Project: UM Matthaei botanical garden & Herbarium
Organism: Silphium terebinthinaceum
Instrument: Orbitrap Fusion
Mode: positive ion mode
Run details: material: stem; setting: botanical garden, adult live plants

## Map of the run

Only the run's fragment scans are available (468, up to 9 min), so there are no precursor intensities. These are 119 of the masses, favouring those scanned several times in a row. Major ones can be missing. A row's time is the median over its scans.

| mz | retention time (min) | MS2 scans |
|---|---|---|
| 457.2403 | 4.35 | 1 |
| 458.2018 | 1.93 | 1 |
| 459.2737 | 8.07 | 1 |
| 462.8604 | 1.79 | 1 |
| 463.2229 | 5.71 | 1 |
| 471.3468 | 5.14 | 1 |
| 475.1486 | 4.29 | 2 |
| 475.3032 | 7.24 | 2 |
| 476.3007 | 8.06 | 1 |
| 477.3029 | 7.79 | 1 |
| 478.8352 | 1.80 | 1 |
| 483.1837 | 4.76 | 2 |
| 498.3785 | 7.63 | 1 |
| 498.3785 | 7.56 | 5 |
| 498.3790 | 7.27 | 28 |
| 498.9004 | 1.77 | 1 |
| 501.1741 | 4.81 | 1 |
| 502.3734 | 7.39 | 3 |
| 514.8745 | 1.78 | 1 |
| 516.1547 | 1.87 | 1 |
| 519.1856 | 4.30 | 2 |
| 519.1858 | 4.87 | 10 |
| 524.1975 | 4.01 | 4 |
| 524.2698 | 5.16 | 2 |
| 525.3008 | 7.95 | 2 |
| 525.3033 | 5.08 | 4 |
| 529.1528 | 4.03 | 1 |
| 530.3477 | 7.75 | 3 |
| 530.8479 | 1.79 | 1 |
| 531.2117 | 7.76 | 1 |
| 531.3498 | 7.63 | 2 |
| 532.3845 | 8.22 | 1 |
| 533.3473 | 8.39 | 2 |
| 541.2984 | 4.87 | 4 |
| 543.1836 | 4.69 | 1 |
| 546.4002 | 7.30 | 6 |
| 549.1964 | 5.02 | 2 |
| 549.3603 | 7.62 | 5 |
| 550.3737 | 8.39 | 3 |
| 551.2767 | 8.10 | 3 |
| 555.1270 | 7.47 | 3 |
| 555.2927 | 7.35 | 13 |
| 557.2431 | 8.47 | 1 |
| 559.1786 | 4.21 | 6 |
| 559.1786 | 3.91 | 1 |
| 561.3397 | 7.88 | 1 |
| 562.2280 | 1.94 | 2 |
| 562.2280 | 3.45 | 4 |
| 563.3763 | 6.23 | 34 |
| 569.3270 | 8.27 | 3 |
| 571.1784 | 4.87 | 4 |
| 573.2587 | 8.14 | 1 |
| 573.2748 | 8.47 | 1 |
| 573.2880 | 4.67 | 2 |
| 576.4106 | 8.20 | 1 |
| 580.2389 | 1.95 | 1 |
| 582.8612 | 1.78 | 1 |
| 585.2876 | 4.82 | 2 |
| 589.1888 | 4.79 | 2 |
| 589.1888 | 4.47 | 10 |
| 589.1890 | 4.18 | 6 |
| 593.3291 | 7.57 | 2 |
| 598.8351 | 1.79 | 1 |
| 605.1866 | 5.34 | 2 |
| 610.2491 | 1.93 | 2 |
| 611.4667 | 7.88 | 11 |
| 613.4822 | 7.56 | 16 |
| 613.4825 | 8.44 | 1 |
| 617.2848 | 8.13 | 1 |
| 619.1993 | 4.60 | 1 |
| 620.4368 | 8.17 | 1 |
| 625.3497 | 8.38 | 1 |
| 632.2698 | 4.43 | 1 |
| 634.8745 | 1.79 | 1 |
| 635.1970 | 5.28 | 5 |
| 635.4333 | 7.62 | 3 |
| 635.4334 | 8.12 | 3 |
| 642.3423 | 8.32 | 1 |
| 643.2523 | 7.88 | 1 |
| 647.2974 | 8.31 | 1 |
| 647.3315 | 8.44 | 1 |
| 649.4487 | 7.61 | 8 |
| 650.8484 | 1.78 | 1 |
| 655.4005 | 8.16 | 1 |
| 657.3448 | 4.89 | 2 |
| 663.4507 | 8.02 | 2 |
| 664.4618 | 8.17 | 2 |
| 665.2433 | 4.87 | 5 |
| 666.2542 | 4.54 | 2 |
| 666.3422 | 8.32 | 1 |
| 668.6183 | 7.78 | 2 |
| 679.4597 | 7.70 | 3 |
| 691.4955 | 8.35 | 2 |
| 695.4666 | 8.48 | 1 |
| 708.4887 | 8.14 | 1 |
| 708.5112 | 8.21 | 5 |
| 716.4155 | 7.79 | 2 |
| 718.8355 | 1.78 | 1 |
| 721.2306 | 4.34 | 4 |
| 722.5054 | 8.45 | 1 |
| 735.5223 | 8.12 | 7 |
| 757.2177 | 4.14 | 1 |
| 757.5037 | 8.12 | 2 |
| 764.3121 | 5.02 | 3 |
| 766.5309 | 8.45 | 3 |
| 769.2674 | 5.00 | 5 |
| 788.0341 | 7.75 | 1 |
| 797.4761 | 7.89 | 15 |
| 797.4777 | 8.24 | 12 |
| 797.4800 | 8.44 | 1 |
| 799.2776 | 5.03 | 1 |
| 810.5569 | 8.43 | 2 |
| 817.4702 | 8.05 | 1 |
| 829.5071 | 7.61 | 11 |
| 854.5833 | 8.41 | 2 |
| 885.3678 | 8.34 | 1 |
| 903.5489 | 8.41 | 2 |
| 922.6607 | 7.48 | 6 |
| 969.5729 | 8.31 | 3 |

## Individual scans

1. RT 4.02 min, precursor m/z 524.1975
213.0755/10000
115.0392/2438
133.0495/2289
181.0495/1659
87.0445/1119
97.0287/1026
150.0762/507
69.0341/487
Tentatively COC(=O)c1cc(OC)c(OC2OC(CO)C(O)C(O)C2OC2OCC(O)(CO)C2O)c(OC)c1 or a related isomer (C21H30O14, [M+NH4]+).
Assigned peaks: 69.0341 = C4H5O+; 87.0445 = C4H7O2+; 97.0287 = C5H5O2+; 115.0392 = C5H7O3+; 133.0495 = C5H9O4+; 150.0762 = C5H12NO4+; 181.0495 = C9H9O4+; 213.0755 = C10H13O5+

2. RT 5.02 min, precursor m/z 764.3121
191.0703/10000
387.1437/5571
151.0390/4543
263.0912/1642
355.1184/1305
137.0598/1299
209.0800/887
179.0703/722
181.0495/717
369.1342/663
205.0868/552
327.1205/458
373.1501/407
Tentatively COc1cc(C2OC(c3cc(OC)c(OC(CO)C(O)c4ccc(OC5OC(CO)C(O)C(O)C5O)c(OC)c4)c(OC)c3)C3COCC23)ccc1O or a related isomer (C37H46O16, [M+NH4]+).
Assigned peaks: 137.0598 = C8H9O2+; 151.0390 = C8H7O3+; 179.0703 = C10H11O3+; 181.0495 = C9H9O4+; 191.0703 = C11H11O3+; 205.0868 = C12H13O3+; 209.0800 = C11H13O4+; 263.0912 = C14H15O5+; 355.1184 = C20H19O6+; 369.1342 = C21H21O6+; 373.1501 = C17H25O9+; 387.1437 = C21H23O7+

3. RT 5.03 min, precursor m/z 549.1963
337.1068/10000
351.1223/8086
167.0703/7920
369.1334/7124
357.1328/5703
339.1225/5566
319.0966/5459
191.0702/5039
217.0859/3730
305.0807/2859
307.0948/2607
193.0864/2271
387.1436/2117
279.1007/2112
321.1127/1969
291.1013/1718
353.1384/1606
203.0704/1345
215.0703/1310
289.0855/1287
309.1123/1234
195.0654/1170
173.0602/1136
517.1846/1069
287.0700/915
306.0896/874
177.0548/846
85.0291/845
Tentatively COc1cc(C2Oc3c(OC)cc(C=CC=O)cc3C2COC2OC(CO)C(O)C(O)C2O)cc(OC)c1O or a related isomer (C27H32O12, [M+H]+). Likely class: 2-arylbenzofuran flavonoids.
Possible structures for C27H32O12 [M+H]+ (probability): COc1cc(C2Oc3c(OC)cc(C=CC=O)cc3C2COC2OC(CO)C(O)C(O)C2O)cc(OC)c1O (0.29); something else (0.71)
Assigned peaks: 85.0291 = C4H5O2+; 167.0703 = C9H11O3+; 173.0602 = C11H9O2+; 177.0548 = C10H9O3+; 191.0702 = C11H11O3+; 193.0864 = C11H13O3+; 195.0654 = C10H11O4+; 203.0704 = C12H11O3+; 215.0703 = C13H11O3+; 217.0859 = C13H13O3+; 279.1007 = C18H15O3+; 287.0700 = C19H11O3+; 289.0855 = C19H13O3+; 291.1013 = C19H15O3+; 309.1123 = C19H17O4+; 321.1127 = C20H17O4+; 337.1068 = C20H17O5+; 339.1225 = C20H19O5+; 351.1223 = C21H19O5+ (C6H14O7 lost); 353.1384 = C21H21O5+ (C6H12O7 lost); 357.1328 = C20H21O6+ (C7H12O6 lost); 369.1334 = C21H21O6+ (C6H12O6 lost); 387.1436 = C21H23O7+ (C6H10O5 lost)

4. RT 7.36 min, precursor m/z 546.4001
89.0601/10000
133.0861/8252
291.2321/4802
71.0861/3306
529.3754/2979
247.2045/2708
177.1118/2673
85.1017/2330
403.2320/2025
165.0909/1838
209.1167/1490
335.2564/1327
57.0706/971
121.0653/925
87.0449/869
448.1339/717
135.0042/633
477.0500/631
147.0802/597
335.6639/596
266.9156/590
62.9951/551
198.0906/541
[M+NH4]+ of C29H52O8; best candidate, uncertain: CCCCCCCCCc1ccc(OCCOCCOCCOCCOCCOCCOCCO)cc1.
Possible structures for C29H52O8 [M+NH4]+ (probability): CCCCCCCCCc1ccc(OCCOCCOCCOCCOCCOCCOCCO)cc1 (0.55); CCCCCCC(C)(C)c1ccc(OCCOCCOCCOCCOCCOCCOCCO)cc1 (0.09); CCC(C)CCC(CC)c1ccc(OCCOCCOCCOCCOCCOCCOCCO)cc1 (0.04); something else (0.32)
Assigned peaks: 57.0706 = C4H9+; 71.0861 = C5H11+; 85.1017 = C6H13+; 87.0449 = C4H7O2+; 121.0653 = C8H9O+; 147.0802 = C10H11O+; 165.0909 = C10H13O2+; 198.0906 = C13H12NO+; 209.1167 = C12H17O3+; 291.2321 = C19H31O2+; 403.2320 = C20H35O8+ (C9H21N lost); 529.3754 = C29H53O8+ (NH3 lost)

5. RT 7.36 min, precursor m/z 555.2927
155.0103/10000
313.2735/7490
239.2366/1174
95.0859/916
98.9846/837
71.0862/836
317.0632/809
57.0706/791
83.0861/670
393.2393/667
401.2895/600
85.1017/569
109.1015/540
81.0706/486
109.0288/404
Probably LPI 16:0, C25H49O12P, as [M+H-H2O]+.
Assigned peaks: 57.0706 = C4H9+; 71.0862 = C5H11+; 81.0706 = C6H9+; 83.0861 = C6H11+; 85.1017 = C6H13+; 95.0859 = C7H11+; 98.9846 = H4O4P+; 109.0288 = C6H5O2+; 109.1015 = C8H13+; 155.0103 = C3H8O5P+; 239.2366 = C16H31O+; 313.2735 = C19H37O3+; 317.0632 = C9H18O10P+; 393.2393 = C19H38O6P+ (C6H10O5 lost); 401.2895 = C22H41O6+ (C3H7O5P lost)

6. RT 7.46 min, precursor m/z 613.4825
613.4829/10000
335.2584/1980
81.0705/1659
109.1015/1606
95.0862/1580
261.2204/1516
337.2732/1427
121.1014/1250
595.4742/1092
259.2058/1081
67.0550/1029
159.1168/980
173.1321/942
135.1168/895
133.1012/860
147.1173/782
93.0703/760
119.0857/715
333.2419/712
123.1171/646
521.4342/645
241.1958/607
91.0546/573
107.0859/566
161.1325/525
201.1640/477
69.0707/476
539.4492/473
Ion C39H65O5+, likely [M+H]+ of C39H64O5; structure open.
Assigned peaks: 67.0550 = C5H7+; 69.0707 = C5H9+; 81.0705 = C6H9+; 91.0546 = C7H7+; 93.0703 = C7H9+; 95.0862 = C7H11+; 107.0859 = C8H11+; 109.1015 = C8H13+; 119.0857 = C9H11+; 121.1014 = C9H13+; 123.1171 = C9H15+; 133.1012 = C10H13+; 135.1168 = C10H15+; 147.1173 = C11H15+; 159.1168 = C12H15+; 161.1325 = C12H17+; 173.1321 = C13H17+; 201.1640 = C15H21+; 241.1958 = C18H25+; 259.2058 = C18H27O+; 261.2204 = C18H29O+; 333.2419 = C21H33O3+; 335.2584 = C21H35O3+; 337.2732 = C21H37O3+; 521.4342 = C36H57O2+ (C3H8O3 lost); 539.4492 = C36H59O3+ (C3H6O2 lost); 595.4742 = C39H63O4+ (H2O lost); 613.4829 = C39H65O5+ (precursor)

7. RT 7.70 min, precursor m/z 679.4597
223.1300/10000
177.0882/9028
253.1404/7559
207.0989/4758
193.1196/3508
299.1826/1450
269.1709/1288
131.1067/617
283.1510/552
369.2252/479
[M+Na]+ of C33H68O12, probably PPG (11), CC(O)COC(C)COC(C)COC(C)COC(C)COC(C)COC(C)COC(C)COC(C)COC(C)COC(C)CO. Another ion of the same compound would help confirm this.
Assigned peaks: 131.1067 = C7H15O2+; 299.1826 = C14H28NaO5+

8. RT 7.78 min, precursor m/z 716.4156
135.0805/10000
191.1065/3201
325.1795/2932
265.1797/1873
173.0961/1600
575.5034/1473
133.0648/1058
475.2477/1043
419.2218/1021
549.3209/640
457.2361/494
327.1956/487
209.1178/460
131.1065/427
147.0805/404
Tentatively CCCCOCC(O)COc1ccc(C(C)(C)c2ccc(OCC(O)COc3ccc(C(C)(C)c4ccc(OCC5CO5)cc4)cc3)cc2)cc1 or a related isomer (C43H54O8, [M+NH4]+). Likely class: Benzene and substituted derivatives.
Possible structures for C43H54O8 [M+NH4]+ (probability): CCCCOCC(O)COc1ccc(C(C)(C)c2ccc(OCC(O)COc3ccc(C(C)(C)c4ccc(OCC5CO5)cc4)cc3)cc2)cc1 (0.37); CC(C)COCC(O)COc1ccc(C(C)(C)c2ccc(OCC(O)COc3ccc(C(C)(C)c4ccc(OCC5CO5)cc4)cc3)cc2)cc1 (0.15); something else (0.48)
Assigned peaks: 131.1065 = C7H15O2+; 133.0648 = C9H9O+; 135.0805 = C9H11O+; 147.0805 = C10H11O+; 173.0961 = C12H13O+; 191.1065 = C12H15O2+; 209.1178 = C12H17O3+; 265.1797 = C16H25O3+; 325.1795 = C21H25O3+; 327.1956 = C21H27O3+; 419.2218 = C27H31O4+; 457.2361 = C30H33O4+; 475.2477 = C30H35O5+; 549.3209 = C34H45O6+ (C9H13NO2 lost)

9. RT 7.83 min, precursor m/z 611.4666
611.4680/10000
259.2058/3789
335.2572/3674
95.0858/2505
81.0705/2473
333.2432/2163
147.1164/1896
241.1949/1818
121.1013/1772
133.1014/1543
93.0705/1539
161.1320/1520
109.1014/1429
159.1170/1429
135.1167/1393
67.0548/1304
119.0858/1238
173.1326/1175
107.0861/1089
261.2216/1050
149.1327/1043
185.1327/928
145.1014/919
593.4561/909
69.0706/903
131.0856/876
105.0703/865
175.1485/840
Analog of DG 36:6; mass difference -2.0157, -H2. So [M+H]+ of C39H62O5. The formula is firmer than the structure.
Assigned peaks: 67.0548 = C5H7+; 69.0706 = C5H9+; 81.0705 = C6H9+; 93.0705 = C7H9+; 95.0858 = C7H11+; 105.0703 = C8H9+; 107.0861 = C8H11+; 109.1014 = C8H13+; 119.0858 = C9H11+; 121.1013 = C9H13+; 131.0856 = C10H11+; 133.1014 = C10H13+; 135.1167 = C10H15+; 145.1014 = C11H13+; 147.1164 = C11H15+; 149.1327 = C11H17+; 159.1170 = C12H15+; 161.1320 = C12H17+; 173.1326 = C13H17+; 175.1485 = C13H19+; 185.1327 = C14H17+; 259.2058 = C18H27O+; 261.2216 = C18H29O+; 333.2432 = C21H33O3+; 335.2572 = C21H35O3+; 611.4680 = C39H63O5+ (precursor)

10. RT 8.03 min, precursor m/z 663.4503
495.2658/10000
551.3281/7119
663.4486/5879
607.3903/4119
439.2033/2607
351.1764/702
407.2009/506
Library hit: Tris(2,4-di-tert-butylphenyl)phosphate; C42H63O4P; [M+H]+; CC(C)(C)c1ccc(OP(=O)(Oc2ccc(C(C)(C)C)cc2C(C)(C)C)Oc2ccc(C(C)(C)C)cc2C(C)(C)C)c(C(C)(C)C)c1.
Assigned peaks: 439.2033 = C26H32O4P+; 495.2658 = C30H40O4P+ (C12H24 lost); 551.3281 = C34H48O4P+ (C8H16 lost); 607.3903 = C38H56O4P+ (C4H8 lost); 663.4486 = C42H64O4P+ (precursor)

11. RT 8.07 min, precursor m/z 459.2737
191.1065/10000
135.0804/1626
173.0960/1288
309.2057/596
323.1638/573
[M+H]+ of C27H38O6, probably CCCCOCCOCC(O)COc1ccc(C(C)(C)c2ccc(OCC3CO3)cc2)cc1.
Possible structures for C27H38O6 [M+H]+ (probability): CCCCOCCOCC(O)COc1ccc(C(C)(C)c2ccc(OCC3CO3)cc2)cc1 (0.71); something else (0.29)
Assigned peaks: 135.0804 = C9H11O+; 173.0960 = C12H13O+; 191.1065 = C12H15O2+ (piece *C(C)(C)c1ccc(OCC2CO2)cc1); 309.2057 = C18H29O4+ (piece *C(C)(C)c1ccc(OCC(O)COCCOCCCC)cc1)

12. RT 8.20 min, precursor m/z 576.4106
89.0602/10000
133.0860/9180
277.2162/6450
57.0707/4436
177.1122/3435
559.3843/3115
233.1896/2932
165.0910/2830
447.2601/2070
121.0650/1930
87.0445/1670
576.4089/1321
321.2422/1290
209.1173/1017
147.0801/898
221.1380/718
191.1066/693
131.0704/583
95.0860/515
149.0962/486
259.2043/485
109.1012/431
[M+NH4]+ of C30H54O9; best candidate, uncertain: Anapoe-X-114, CC(C)(C)CC(C)(C)c1ccc(OCCOCCOCCOCCOCCOCCOCCOCCO)cc1.
Possible structures for C30H54O9 [M+NH4]+ (probability): Anapoe-X-114, CC(C)(C)CC(C)(C)c1ccc(OCCOCCOCCOCCOCCOCCOCCOCCO)cc1 (0.54); CCCCCCCCc1ccc(OCCOCCOCCOCCOCCOCCOCCOCCO)cc1 (0.11); something else (0.35)
Assigned peaks: 57.0707 = C4H9+; 87.0445 = C4H7O2+; 89.0602 = C4H9O2+; 95.0860 = C7H11+; 109.1012 = C8H13+; 121.0650 = C8H9O+; 131.0704 = C6H11O3+; 133.0860 = C6H13O3+; 147.0801 = C10H11O+; 149.0962 = C10H13O+; 165.0910 = C10H13O2+; 177.1122 = C8H17O4+; 191.1066 = C12H15O2+; 209.1173 = C12H17O3+; 221.1380 = C10H21O5+; 233.1896 = C16H25O+; 277.2162 = C18H29O2+; 447.2601 = C22H39O9+ (C8H19N lost); 559.3843 = C30H55O9+ (NH3 lost); 576.4089 = C30H58NO9+ (precursor)

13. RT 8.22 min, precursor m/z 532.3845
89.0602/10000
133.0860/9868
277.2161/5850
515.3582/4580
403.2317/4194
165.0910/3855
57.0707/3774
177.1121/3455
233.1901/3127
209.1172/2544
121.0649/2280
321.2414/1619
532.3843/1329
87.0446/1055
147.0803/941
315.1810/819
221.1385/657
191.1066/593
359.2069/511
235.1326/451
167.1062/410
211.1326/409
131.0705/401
[M+NH4]+ of C28H50O8, probably CC(C)(C)CC(C)(C)c1ccc(OCCOCCOCCOCCOCCOCCOCCO)cc1.
Possible structures for C28H50O8 [M+NH4]+ (probability): CC(C)(C)CC(C)(C)c1ccc(OCCOCCOCCOCCOCCOCCOCCO)cc1 (0.79); something else (0.21)
Assigned peaks: 57.0707 = C4H9+ (piece *C(C)(C)C); 87.0446 = C4H7O2+; 121.0649 = C8H9O+; 131.0705 = C6H11O3+; 147.0803 = C10H11O+; 165.0910 = C10H13O2+; 167.1062 = C10H15O2+; 191.1066 = C12H15O2+; 209.1172 = C12H17O3+; 211.1326 = C12H19O3+; 233.1901 = C16H25O+ (piece *CCOc1ccc(C(C)(C)CC(C)(C)C)cc1); 235.1326 = C14H19O3+; 277.2161 = C18H29O2+ (piece *CCOCCOc1ccc(C(C)(C)CC(C)(C)C)cc1); 315.1810 = C16H27O6+; 359.2069 = C18H31O7+ (C10H23NO lost); 403.2317 = C20H35O8+ (piece *c1ccc(OCCOCCOCCOCCOCCOCCOCCO)cc1); 515.3582 = C28H51O8+ (NH3 lost); 532.3843 = C28H54NO8+ (precursor)

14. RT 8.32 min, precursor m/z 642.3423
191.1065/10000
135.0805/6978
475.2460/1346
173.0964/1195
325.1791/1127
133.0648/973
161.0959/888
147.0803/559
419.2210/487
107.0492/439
[M+NH4]+ of C39H44O7; best candidate, uncertain: CC(C)(c1ccc(OCC(O)COc2ccc(C(C)(C)c3ccc(OCC4CO4)cc3)cc2)cc1)c1ccc(OCC2CO2)cc1. Likely class: Benzene and substituted derivatives.
Possible structures for C39H44O7 [M+NH4]+ (probability): CC(C)(c1ccc(OCC(O)COc2ccc(C(C)(C)c3ccc(OCC4CO4)cc3)cc2)cc1)c1ccc(OCC2CO2)cc1 (0.69); something else (0.31)
Assigned peaks: 107.0492 = C7H7O+; 133.0648 = C9H9O+; 135.0805 = C9H11O+; 147.0803 = C10H11O+; 161.0959 = C11H13O+; 173.0964 = C12H13O+; 191.1065 = C12H15O2+; 325.1791 = C21H25O3+; 419.2210 = C27H31O4+; 475.2460 = C30H35O5+ (C9H13NO2 lost)

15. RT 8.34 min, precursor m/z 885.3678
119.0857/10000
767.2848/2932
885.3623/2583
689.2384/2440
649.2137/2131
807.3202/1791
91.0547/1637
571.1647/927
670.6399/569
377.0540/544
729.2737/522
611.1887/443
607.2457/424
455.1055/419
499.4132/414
[M+H]+ of C53H58O8P2; best candidate, uncertain: CC(C)(c1ccccc1)c1ccc(OP2(=O)OCC3(CO2)COP(=O)(Oc2ccc(C(C)(C)c4ccccc4)cc2C(C)(C)c2ccccc2)OC3)c(C(C)(C)c2ccccc2)c1.
Possible structures for C53H58O8P2 [M+H]+ (probability): CC(C)(c1ccccc1)c1ccc(OP2(=O)OCC3(CO2)COP(=O)(Oc2ccc(C(C)(C)c4ccccc4)cc2C(C)(C)c2ccccc2)OC3)c(C(C)(C)c2ccccc2)c1 (0.69); something else (0.31)
Assigned peaks: 91.0547 = C7H7+; 119.0857 = C9H11+; 377.0540 = C14H19O8P2+; 611.1887 = C39H33O3P2+; 729.2737 = C41H47O8P2+ (C12H12 lost); 767.2848 = C51H45O3P2+; 807.3202 = C47H53O8P2+ (C6H6 lost); 885.3623 = C53H59O8P2+ (precursor)

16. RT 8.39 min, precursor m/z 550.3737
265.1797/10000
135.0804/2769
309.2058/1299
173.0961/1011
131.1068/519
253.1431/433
[M+NH4]+ of C31H48O7; best candidate, uncertain: CCCCOCCOCC(O)COc1ccc(C(C)(C)c2ccc(OCC(O)COCCCC)cc2)cc1.
Possible structures for C31H48O7 [M+NH4]+ (probability): CCCCOCCOCC(O)COc1ccc(C(C)(C)c2ccc(OCC(O)COCCCC)cc2)cc1 (0.65); CC(C)COCCOCC(O)COc1ccc(C(C)(C)c2ccc(OCC(O)COCC(C)C)cc2)cc1 (in silico) (0.03); something else (0.32)
Assigned peaks: 131.1068 = C7H15O2+; 135.0804 = C9H11O+; 173.0961 = C12H13O+; 253.1431 = C14H21O4+; 265.1797 = C16H25O3+; 309.2058 = C18H29O4+

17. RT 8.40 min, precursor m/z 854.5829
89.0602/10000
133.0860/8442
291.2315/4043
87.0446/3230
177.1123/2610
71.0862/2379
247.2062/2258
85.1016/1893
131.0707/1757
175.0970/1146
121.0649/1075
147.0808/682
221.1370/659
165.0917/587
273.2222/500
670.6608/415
Tentatively CCCCCCCCCc1ccc(OCCOCCOCCOCCOCCOCCOCCOCCOCCOCCOCCOCCOCCOCCO)cc1 or a related isomer (C43H80O15, [M+NH4]+).
Possible structures for C43H80O15 [M+NH4]+ (probability): CCCCCCCCCc1ccc(OCCOCCOCCOCCOCCOCCOCCOCCOCCOCCOCCOCCOCCOCCO)cc1 (0.33); CCC(C)CCC(CC)c1ccc(OCCOCCOCCOCCOCCOCCOCCOCCOCCOCCOCCOCCOCCOCCO)cc1 (0.06); CCCCCCC(C)(C)c1ccc(OCCOCCOCCOCCOCCOCCOCCOCCOCCOCCOCCOCCOCCOCCO)cc1 (0.04); something else (0.57)
Assigned peaks: 71.0862 = C5H11+; 85.1016 = C6H13+; 87.0446 = C4H7O2+; 89.0602 = C4H9O2+; 121.0649 = C8H9O+; 131.0707 = C6H11O3+; 133.0860 = C6H13O3+; 147.0808 = C10H11O+; 165.0917 = C10H13O2+; 175.0970 = C8H15O4+; 177.1123 = C8H17O4+; 247.2062 = C17H27O+; 273.2222 = C19H29O+; 291.2315 = C19H31O2+

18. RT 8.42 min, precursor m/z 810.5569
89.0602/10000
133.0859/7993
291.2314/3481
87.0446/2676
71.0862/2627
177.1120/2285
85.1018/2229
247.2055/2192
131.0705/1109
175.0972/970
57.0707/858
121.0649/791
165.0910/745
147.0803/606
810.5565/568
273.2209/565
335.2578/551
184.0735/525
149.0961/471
Tentatively CCCCCCCCCc1ccc(OCCOCCOCCOCCOCCOCCOCCOCCOCCOCCOCCOCCOCCO)cc1 or a related isomer (C41H76O14, [M+NH4]+).
Possible structures for C41H76O14 [M+NH4]+ (probability): CCCCCCCCCc1ccc(OCCOCCOCCOCCOCCOCCOCCOCCOCCOCCOCCOCCOCCO)cc1 (0.23); CCCCCCC(C)(C)c1ccc(OCCOCCOCCOCCOCCOCCOCCOCCOCCOCCOCCOCCOCCO)cc1 (0.05); CCC(C)CCC(CC)c1ccc(OCCOCCOCCOCCOCCOCCOCCOCCOCCOCCOCCOCCOCCO)cc1 (0.05); CCCCCC(C)(CC)c1ccc(OCCOCCOCCOCCOCCOCCOCCOCCOCCOCCOCCOCCOCCO)cc1 (0.03); something else (0.64)
Assigned peaks: 57.0707 = C4H9+; 71.0862 = C5H11+; 85.1018 = C6H13+; 87.0446 = C4H7O2+; 89.0602 = C4H9O2+; 121.0649 = C8H9O+; 131.0705 = C6H11O3+; 133.0859 = C6H13O3+; 147.0803 = C10H11O+; 149.0961 = C10H13O+; 165.0910 = C10H13O2+; 175.0972 = C8H15O4+; 177.1120 = C8H17O4+; 247.2055 = C17H27O+; 273.2209 = C19H29O+; 291.2314 = C19H31O2+; 335.2578 = C21H35O3+; 810.5565 = C41H80NO14+ (precursor)

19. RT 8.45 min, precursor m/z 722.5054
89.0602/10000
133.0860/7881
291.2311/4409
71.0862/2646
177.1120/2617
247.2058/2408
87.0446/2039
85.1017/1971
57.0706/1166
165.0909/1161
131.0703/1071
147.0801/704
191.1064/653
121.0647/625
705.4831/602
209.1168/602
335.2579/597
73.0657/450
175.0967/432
Tentatively CCCCCCCCCc1ccc(OCCOCCOCCOCCOCCOCCOCCOCCOCCOCCOCCO)cc1 or a related isomer (C37H68O12, [M+NH4]+).
Possible structures for C37H68O12 [M+NH4]+ (probability): CCCCCCCCCc1ccc(OCCOCCOCCOCCOCCOCCOCCOCCOCCOCCOCCO)cc1 (0.37); CCCCCCC(C)(C)c1ccc(OCCOCCOCCOCCOCCOCCOCCOCCOCCOCCOCCO)cc1 (0.11); CCC(C)CCC(CC)c1ccc(OCCOCCOCCOCCOCCOCCOCCOCCOCCOCCOCCO)cc1 (0.06); something else (0.46)
Assigned peaks: 57.0706 = C4H9+; 71.0862 = C5H11+; 73.0657 = C4H9O+; 85.1017 = C6H13+; 87.0446 = C4H7O2+; 89.0602 = C4H9O2+; 121.0647 = C8H9O+; 131.0703 = C6H11O3+; 133.0860 = C6H13O3+; 147.0801 = C10H11O+; 165.0909 = C10H13O2+; 175.0967 = C8H15O4+; 177.1120 = C8H17O4+; 191.1064 = C12H15O2+; 209.1168 = C12H17O3+; 247.2058 = C17H27O+; 291.2311 = C19H31O2+; 335.2579 = C21H35O3+

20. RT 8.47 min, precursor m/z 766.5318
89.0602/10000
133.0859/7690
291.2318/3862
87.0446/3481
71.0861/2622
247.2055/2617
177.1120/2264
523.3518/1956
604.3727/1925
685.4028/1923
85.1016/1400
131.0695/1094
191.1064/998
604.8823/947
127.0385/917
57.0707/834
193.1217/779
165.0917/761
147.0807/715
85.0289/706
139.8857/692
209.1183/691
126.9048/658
Tentatively CCCCCCCCCc1ccc(OCCOCCOCCOCCOCCOCCOCCOCCOCCOCCOCCOCCO)cc1 or a related isomer (C39H72O13, [M+NH4]+). Likely class: Phenol ethers.
Possible structures for C39H72O13 [M+NH4]+ (probability): CCCCCCCCCc1ccc(OCCOCCOCCOCCOCCOCCOCCOCCOCCOCCOCCOCCO)cc1 (0.34); CCCCCCC(C)(C)c1ccc(OCCOCCOCCOCCOCCOCCOCCOCCOCCOCCOCCOCCO)cc1 (0.10); CCC(C)CCC(CC)c1ccc(OCCOCCOCCOCCOCCOCCOCCOCCOCCOCCOCCOCCO)cc1 (0.06); CCCCC(CCCC)c1ccc(OCCOCCOCCOCCOCCOCCOCCOCCOCCOCCOCCOCCO)cc1 (0.03); something else (0.47)
Assigned peaks: 57.0707 = C4H9+; 71.0861 = C5H11+; 85.0289 = C4H5O2+; 85.1016 = C6H13+; 87.0446 = C4H7O2+; 89.0602 = C4H9O2+; 127.0385 = C6H7O3+; 131.0695 = C6H11O3+; 133.0859 = C6H13O3+; 147.0807 = C10H11O+; 165.0917 = C10H13O2+; 177.1120 = C8H17O4+; 191.1064 = C12H15O2+; 193.1217 = C12H17O2+; 209.1183 = C12H17O3+; 247.2055 = C17H27O+; 291.2318 = C19H31O2+

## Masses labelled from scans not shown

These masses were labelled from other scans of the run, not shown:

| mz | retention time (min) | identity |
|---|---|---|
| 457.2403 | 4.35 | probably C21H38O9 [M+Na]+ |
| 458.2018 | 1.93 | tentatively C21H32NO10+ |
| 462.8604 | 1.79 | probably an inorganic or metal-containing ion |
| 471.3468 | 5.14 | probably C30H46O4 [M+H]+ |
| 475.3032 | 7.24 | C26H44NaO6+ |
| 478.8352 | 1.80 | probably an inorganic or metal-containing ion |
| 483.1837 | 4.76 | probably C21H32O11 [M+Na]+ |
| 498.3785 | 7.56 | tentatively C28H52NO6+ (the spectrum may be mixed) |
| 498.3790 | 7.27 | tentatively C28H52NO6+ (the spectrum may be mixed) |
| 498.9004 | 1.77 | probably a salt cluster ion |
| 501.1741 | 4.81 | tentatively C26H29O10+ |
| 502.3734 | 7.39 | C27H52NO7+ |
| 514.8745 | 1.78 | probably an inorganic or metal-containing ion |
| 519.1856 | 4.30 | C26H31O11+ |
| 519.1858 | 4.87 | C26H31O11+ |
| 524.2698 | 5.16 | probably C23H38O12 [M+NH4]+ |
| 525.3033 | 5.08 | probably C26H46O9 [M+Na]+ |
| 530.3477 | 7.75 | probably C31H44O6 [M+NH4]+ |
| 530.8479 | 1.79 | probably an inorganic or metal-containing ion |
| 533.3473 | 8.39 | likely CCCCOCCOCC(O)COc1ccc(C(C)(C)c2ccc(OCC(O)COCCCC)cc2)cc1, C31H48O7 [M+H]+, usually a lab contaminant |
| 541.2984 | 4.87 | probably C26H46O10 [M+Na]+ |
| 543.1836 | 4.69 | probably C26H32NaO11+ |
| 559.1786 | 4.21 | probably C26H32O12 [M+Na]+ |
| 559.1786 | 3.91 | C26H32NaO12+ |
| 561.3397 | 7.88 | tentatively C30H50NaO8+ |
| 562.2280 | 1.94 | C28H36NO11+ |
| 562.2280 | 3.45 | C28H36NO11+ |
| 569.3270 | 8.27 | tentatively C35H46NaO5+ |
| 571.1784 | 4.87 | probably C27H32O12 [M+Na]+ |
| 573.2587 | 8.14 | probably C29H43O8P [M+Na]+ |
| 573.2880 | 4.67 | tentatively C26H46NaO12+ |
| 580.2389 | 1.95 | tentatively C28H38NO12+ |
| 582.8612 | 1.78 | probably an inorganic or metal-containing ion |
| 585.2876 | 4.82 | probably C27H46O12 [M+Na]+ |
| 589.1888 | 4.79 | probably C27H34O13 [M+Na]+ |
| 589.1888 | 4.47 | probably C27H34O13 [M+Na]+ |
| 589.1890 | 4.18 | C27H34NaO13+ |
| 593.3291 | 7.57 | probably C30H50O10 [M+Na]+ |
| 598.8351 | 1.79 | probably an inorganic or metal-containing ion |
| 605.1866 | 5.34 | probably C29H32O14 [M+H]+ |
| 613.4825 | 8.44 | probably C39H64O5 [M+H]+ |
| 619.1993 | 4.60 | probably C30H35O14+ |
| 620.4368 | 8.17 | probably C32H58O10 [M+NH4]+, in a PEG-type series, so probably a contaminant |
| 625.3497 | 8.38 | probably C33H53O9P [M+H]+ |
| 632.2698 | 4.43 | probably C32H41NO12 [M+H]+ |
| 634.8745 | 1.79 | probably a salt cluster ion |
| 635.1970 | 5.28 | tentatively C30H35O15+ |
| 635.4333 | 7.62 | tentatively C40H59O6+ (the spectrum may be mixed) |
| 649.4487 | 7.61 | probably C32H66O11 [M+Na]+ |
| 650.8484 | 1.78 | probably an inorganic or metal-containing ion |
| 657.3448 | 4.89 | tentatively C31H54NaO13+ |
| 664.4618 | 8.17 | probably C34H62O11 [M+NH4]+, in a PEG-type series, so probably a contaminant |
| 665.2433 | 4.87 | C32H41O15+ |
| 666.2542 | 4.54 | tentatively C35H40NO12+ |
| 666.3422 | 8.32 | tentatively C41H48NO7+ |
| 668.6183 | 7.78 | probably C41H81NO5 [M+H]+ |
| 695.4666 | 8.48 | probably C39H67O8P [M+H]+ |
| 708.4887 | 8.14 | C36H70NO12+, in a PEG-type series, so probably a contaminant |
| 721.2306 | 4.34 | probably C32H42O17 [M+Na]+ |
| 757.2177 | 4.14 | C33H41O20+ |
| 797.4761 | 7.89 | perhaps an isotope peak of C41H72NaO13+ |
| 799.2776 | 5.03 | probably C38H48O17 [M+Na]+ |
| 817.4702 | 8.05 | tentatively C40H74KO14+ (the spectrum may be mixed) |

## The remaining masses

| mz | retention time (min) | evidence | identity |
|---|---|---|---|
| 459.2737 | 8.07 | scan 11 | likely CCCCOCCOCC(O)COc1ccc(C(C)(C)c2ccc(OCC3CO3)cc2)cc1, C27H38O6 [M+H]+, usually a lab contaminant |
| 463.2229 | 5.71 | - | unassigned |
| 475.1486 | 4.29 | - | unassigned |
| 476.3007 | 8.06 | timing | probably [M+NH4]+ of the molecule that gives 459.2737 (C27H38O6), usually a lab contaminant |
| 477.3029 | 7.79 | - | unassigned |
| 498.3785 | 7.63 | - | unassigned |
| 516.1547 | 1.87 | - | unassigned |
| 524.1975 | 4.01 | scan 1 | tentatively COC(=O)c1cc(OC)c(OC2OC(CO)C(O)C(O)C2OC2OCC(O)(CO)C2O)c(OC)c1 or an isomer, C21H30O14 [M+NH4]+ |
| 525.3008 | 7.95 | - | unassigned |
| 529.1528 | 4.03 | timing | probably [M+Na]+ of the molecule that gives 524.1975 (C21H30O14) |
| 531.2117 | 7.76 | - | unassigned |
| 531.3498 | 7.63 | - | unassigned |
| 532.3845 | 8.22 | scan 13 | likely CC(C)(C)CC(C)(C)c1ccc(OCCOCCOCCOCCOCCOCCOCCO)cc1, C28H50O8 [M+NH4]+, usually a lab contaminant |
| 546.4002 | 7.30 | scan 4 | tentatively CCCCCCCCCc1ccc(OCCOCCOCCOCCOCCOCCOCCO)cc1, C29H52O8 [M+NH4]+, usually a lab contaminant |
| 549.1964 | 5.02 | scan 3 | tentatively COc1cc(C2Oc3c(OC)cc(C=CC=O)cc3C2COC2OC(CO)C(O)C(O)C2O)cc(OC)c1O or an isomer, C27H32O12 [M+H]+ |
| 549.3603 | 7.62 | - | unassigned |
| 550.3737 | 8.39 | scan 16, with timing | probably [M+NH4]+ of the molecule that gives 533.3473 (C31H48O7), usually a lab contaminant |
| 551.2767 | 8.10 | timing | probably [M+H]+ of the molecule that gives 573.2587 (C29H43O8P) |
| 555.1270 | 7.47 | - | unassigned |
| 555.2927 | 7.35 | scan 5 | likely LPI 16:0, C25H49O12P [M+H-H2O]+ |
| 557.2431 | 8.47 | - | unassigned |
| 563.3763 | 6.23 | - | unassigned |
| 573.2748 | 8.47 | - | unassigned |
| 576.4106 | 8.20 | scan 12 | tentatively Anapoe-X-114, C30H54O9 [M+NH4]+, usually a lab contaminant |
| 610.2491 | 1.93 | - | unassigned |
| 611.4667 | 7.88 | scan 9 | probably C39H62O5 [M+H]+ |
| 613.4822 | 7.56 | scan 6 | probably C39H64O5 [M+H]+ |
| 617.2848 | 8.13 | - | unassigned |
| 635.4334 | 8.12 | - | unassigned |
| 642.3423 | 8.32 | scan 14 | tentatively CC(C)(c1ccc(OCC(O)COc2ccc(C(C)(C)c3ccc(OCC4CO4)cc3)cc2)cc1)c1ccc(OCC2CO2)cc1, C39H44O7 [M+NH4]+, usually a lab contaminant |
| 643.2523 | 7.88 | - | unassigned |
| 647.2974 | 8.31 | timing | probably [M+Na]+ of the molecule that gives 642.3423 (C39H44O7), usually a lab contaminant |
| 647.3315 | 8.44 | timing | probably [M+Na]+ of the molecule that gives 625.3497 (C33H53O9P) |
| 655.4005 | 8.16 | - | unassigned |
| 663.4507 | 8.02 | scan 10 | putatively Tris(2,4-di-tert-butylphenyl)phosphate, C42H63O4P [M+H]+, usually a lab contaminant |
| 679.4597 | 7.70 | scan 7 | likely PPG (11), C33H68O12 [M+Na]+, usually a lab contaminant |
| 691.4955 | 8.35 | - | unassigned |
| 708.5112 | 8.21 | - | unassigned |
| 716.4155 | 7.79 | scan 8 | tentatively CCCCOCC(O)COc1ccc(C(C)(C)c2ccc(OCC(O)COc3ccc(C(C)(C)c4ccc(OCC5CO5)cc4)cc3)cc2)cc1 or an isomer, C43H54O8 [M+NH4]+ |
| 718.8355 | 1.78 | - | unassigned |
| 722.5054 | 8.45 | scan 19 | tentatively CCCCCCCCCc1ccc(OCCOCCOCCOCCOCCOCCOCCOCCOCCOCCOCCO)cc1 or an isomer, C37H68O12 [M+NH4]+, usually a lab contaminant |
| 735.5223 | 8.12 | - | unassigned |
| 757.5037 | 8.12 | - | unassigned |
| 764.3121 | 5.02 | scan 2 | tentatively COc1cc(C2OC(c3cc(OC)c(OC(CO)C(O)c4ccc(OC5OC(CO)C(O)C(O)C5O)c(OC)c4)c(OC)c3)C3COCC23)ccc1O or an isomer, C37H46O16 [M+NH4]+ |
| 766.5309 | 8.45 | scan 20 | tentatively CCCCCCCCCc1ccc(OCCOCCOCCOCCOCCOCCOCCOCCOCCOCCOCCOCCO)cc1 or an isomer, C39H72O13 [M+NH4]+, usually a lab contaminant |
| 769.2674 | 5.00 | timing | probably [M+Na]+ of the molecule that gives 764.3121 (C37H46O16) |
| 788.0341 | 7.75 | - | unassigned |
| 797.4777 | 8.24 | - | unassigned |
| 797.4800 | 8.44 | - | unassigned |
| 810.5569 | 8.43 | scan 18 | tentatively CCCCCCCCCc1ccc(OCCOCCOCCOCCOCCOCCOCCOCCOCCOCCOCCOCCOCCO)cc1 or an isomer, C41H76O14 [M+NH4]+, usually a lab contaminant |
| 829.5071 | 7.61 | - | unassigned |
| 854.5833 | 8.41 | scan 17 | tentatively CCCCCCCCCc1ccc(OCCOCCOCCOCCOCCOCCOCCOCCOCCOCCOCCOCCOCCOCCO)cc1 or an isomer, C43H80O15 [M+NH4]+, usually a lab contaminant |
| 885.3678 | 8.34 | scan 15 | tentatively CC(C)(c1ccccc1)c1ccc(OP2(=O)OCC3(CO2)COP(=O)(Oc2ccc(C(C)(C)c4ccccc4)cc2C(C)(C)c2ccccc2)OC3)c(C(C)(C)c2ccccc2)c1, C53H58O8P2 [M+H]+, usually a lab contaminant |
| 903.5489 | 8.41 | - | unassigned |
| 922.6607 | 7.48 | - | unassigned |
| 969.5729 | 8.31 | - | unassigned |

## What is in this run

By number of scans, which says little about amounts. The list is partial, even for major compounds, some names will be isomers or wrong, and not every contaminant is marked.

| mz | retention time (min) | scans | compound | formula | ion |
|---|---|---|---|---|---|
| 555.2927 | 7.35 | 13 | likely LPI 16:0 | C25H49O12P | [M+H-H2O]+ |
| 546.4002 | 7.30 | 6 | tentatively CCCCCCCCCc1ccc(OCCOCCOCCOCCOCCOCCOCCO)cc1, usually a lab contaminant | C29H52O8 | [M+NH4]+ |
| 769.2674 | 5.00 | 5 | tentatively COc1cc(C2OC(c3cc(OC)c(OC(CO)C(O)c4ccc(OC5OC(CO)C(O)C(O)C5O)c(OC)c4)c(OC)c3)C3COCC23)ccc1O or an isomer | C37H46O16 | probably [M+Na]+ |
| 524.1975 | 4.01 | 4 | tentatively COC(=O)c1cc(OC)c(OC2OC(CO)C(O)C(O)C2OC2OCC(O)(CO)C2O)c(OC)c1 or an isomer | C21H30O14 | [M+NH4]+ |
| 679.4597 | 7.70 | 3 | likely PPG (11), usually a lab contaminant | C33H68O12 | [M+Na]+ |
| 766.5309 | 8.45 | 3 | tentatively CCCCCCCCCc1ccc(OCCOCCOCCOCCOCCOCCOCCOCCOCCOCCOCCOCCO)cc1 or an isomer, usually a lab contaminant | C39H72O13 | [M+NH4]+ |
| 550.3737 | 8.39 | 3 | likely CCCCOCCOCC(O)COc1ccc(C(C)(C)c2ccc(OCC(O)COCCCC)cc2)cc1, usually a lab contaminant | C31H48O7 | probably [M+NH4]+ |
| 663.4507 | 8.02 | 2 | putatively Tris(2,4-di-tert-butylphenyl)phosphate, usually a lab contaminant | C42H63O4P | [M+H]+ |
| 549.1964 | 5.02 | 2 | tentatively COc1cc(C2Oc3c(OC)cc(C=CC=O)cc3C2COC2OC(CO)C(O)C(O)C2O)cc(OC)c1O or an isomer | C27H32O12 | [M+H]+ |
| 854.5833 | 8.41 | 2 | tentatively CCCCCCCCCc1ccc(OCCOCCOCCOCCOCCOCCOCCOCCOCCOCCOCCOCCOCCOCCO)cc1 or an isomer, usually a lab contaminant | C43H80O15 | [M+NH4]+ |
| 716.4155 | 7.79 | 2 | tentatively CCCCOCC(O)COc1ccc(C(C)(C)c2ccc(OCC(O)COc3ccc(C(C)(C)c4ccc(OCC5CO5)cc4)cc3)cc2)cc1 or an isomer | C43H54O8 | [M+NH4]+ |
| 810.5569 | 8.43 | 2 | tentatively CCCCCCCCCc1ccc(OCCOCCOCCOCCOCCOCCOCCOCCOCCOCCOCCOCCOCCO)cc1 or an isomer, usually a lab contaminant | C41H76O14 | [M+NH4]+ |
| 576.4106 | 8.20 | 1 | tentatively Anapoe-X-114, usually a lab contaminant | C30H54O9 | [M+NH4]+ |
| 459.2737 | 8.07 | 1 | likely CCCCOCCOCC(O)COc1ccc(C(C)(C)c2ccc(OCC3CO3)cc2)cc1, usually a lab contaminant | C27H38O6 | [M+H]+ |
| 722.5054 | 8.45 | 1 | tentatively CCCCCCCCCc1ccc(OCCOCCOCCOCCOCCOCCOCCOCCOCCOCCOCCO)cc1 or an isomer, usually a lab contaminant | C37H68O12 | [M+NH4]+ |
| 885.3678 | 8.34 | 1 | tentatively CC(C)(c1ccccc1)c1ccc(OP2(=O)OCC3(CO2)COP(=O)(Oc2ccc(C(C)(C)c4ccccc4)cc2C(C)(C)c2ccccc2)OC3)c(C(C)(C)c2ccccc2)c1, usually a lab contaminant | C53H58O8P2 | [M+H]+ |
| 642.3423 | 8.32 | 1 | tentatively CC(C)(c1ccc(OCC(O)COc2ccc(C(C)(C)c3ccc(OCC4CO4)cc3)cc2)cc1)c1ccc(OCC2CO2)cc1, usually a lab contaminant | C39H44O7 | [M+NH4]+ |
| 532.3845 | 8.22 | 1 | likely CC(C)(C)CC(C)(C)c1ccc(OCCOCCOCCOCCOCCOCCOCCO)cc1, usually a lab contaminant | C28H50O8 | [M+NH4]+ |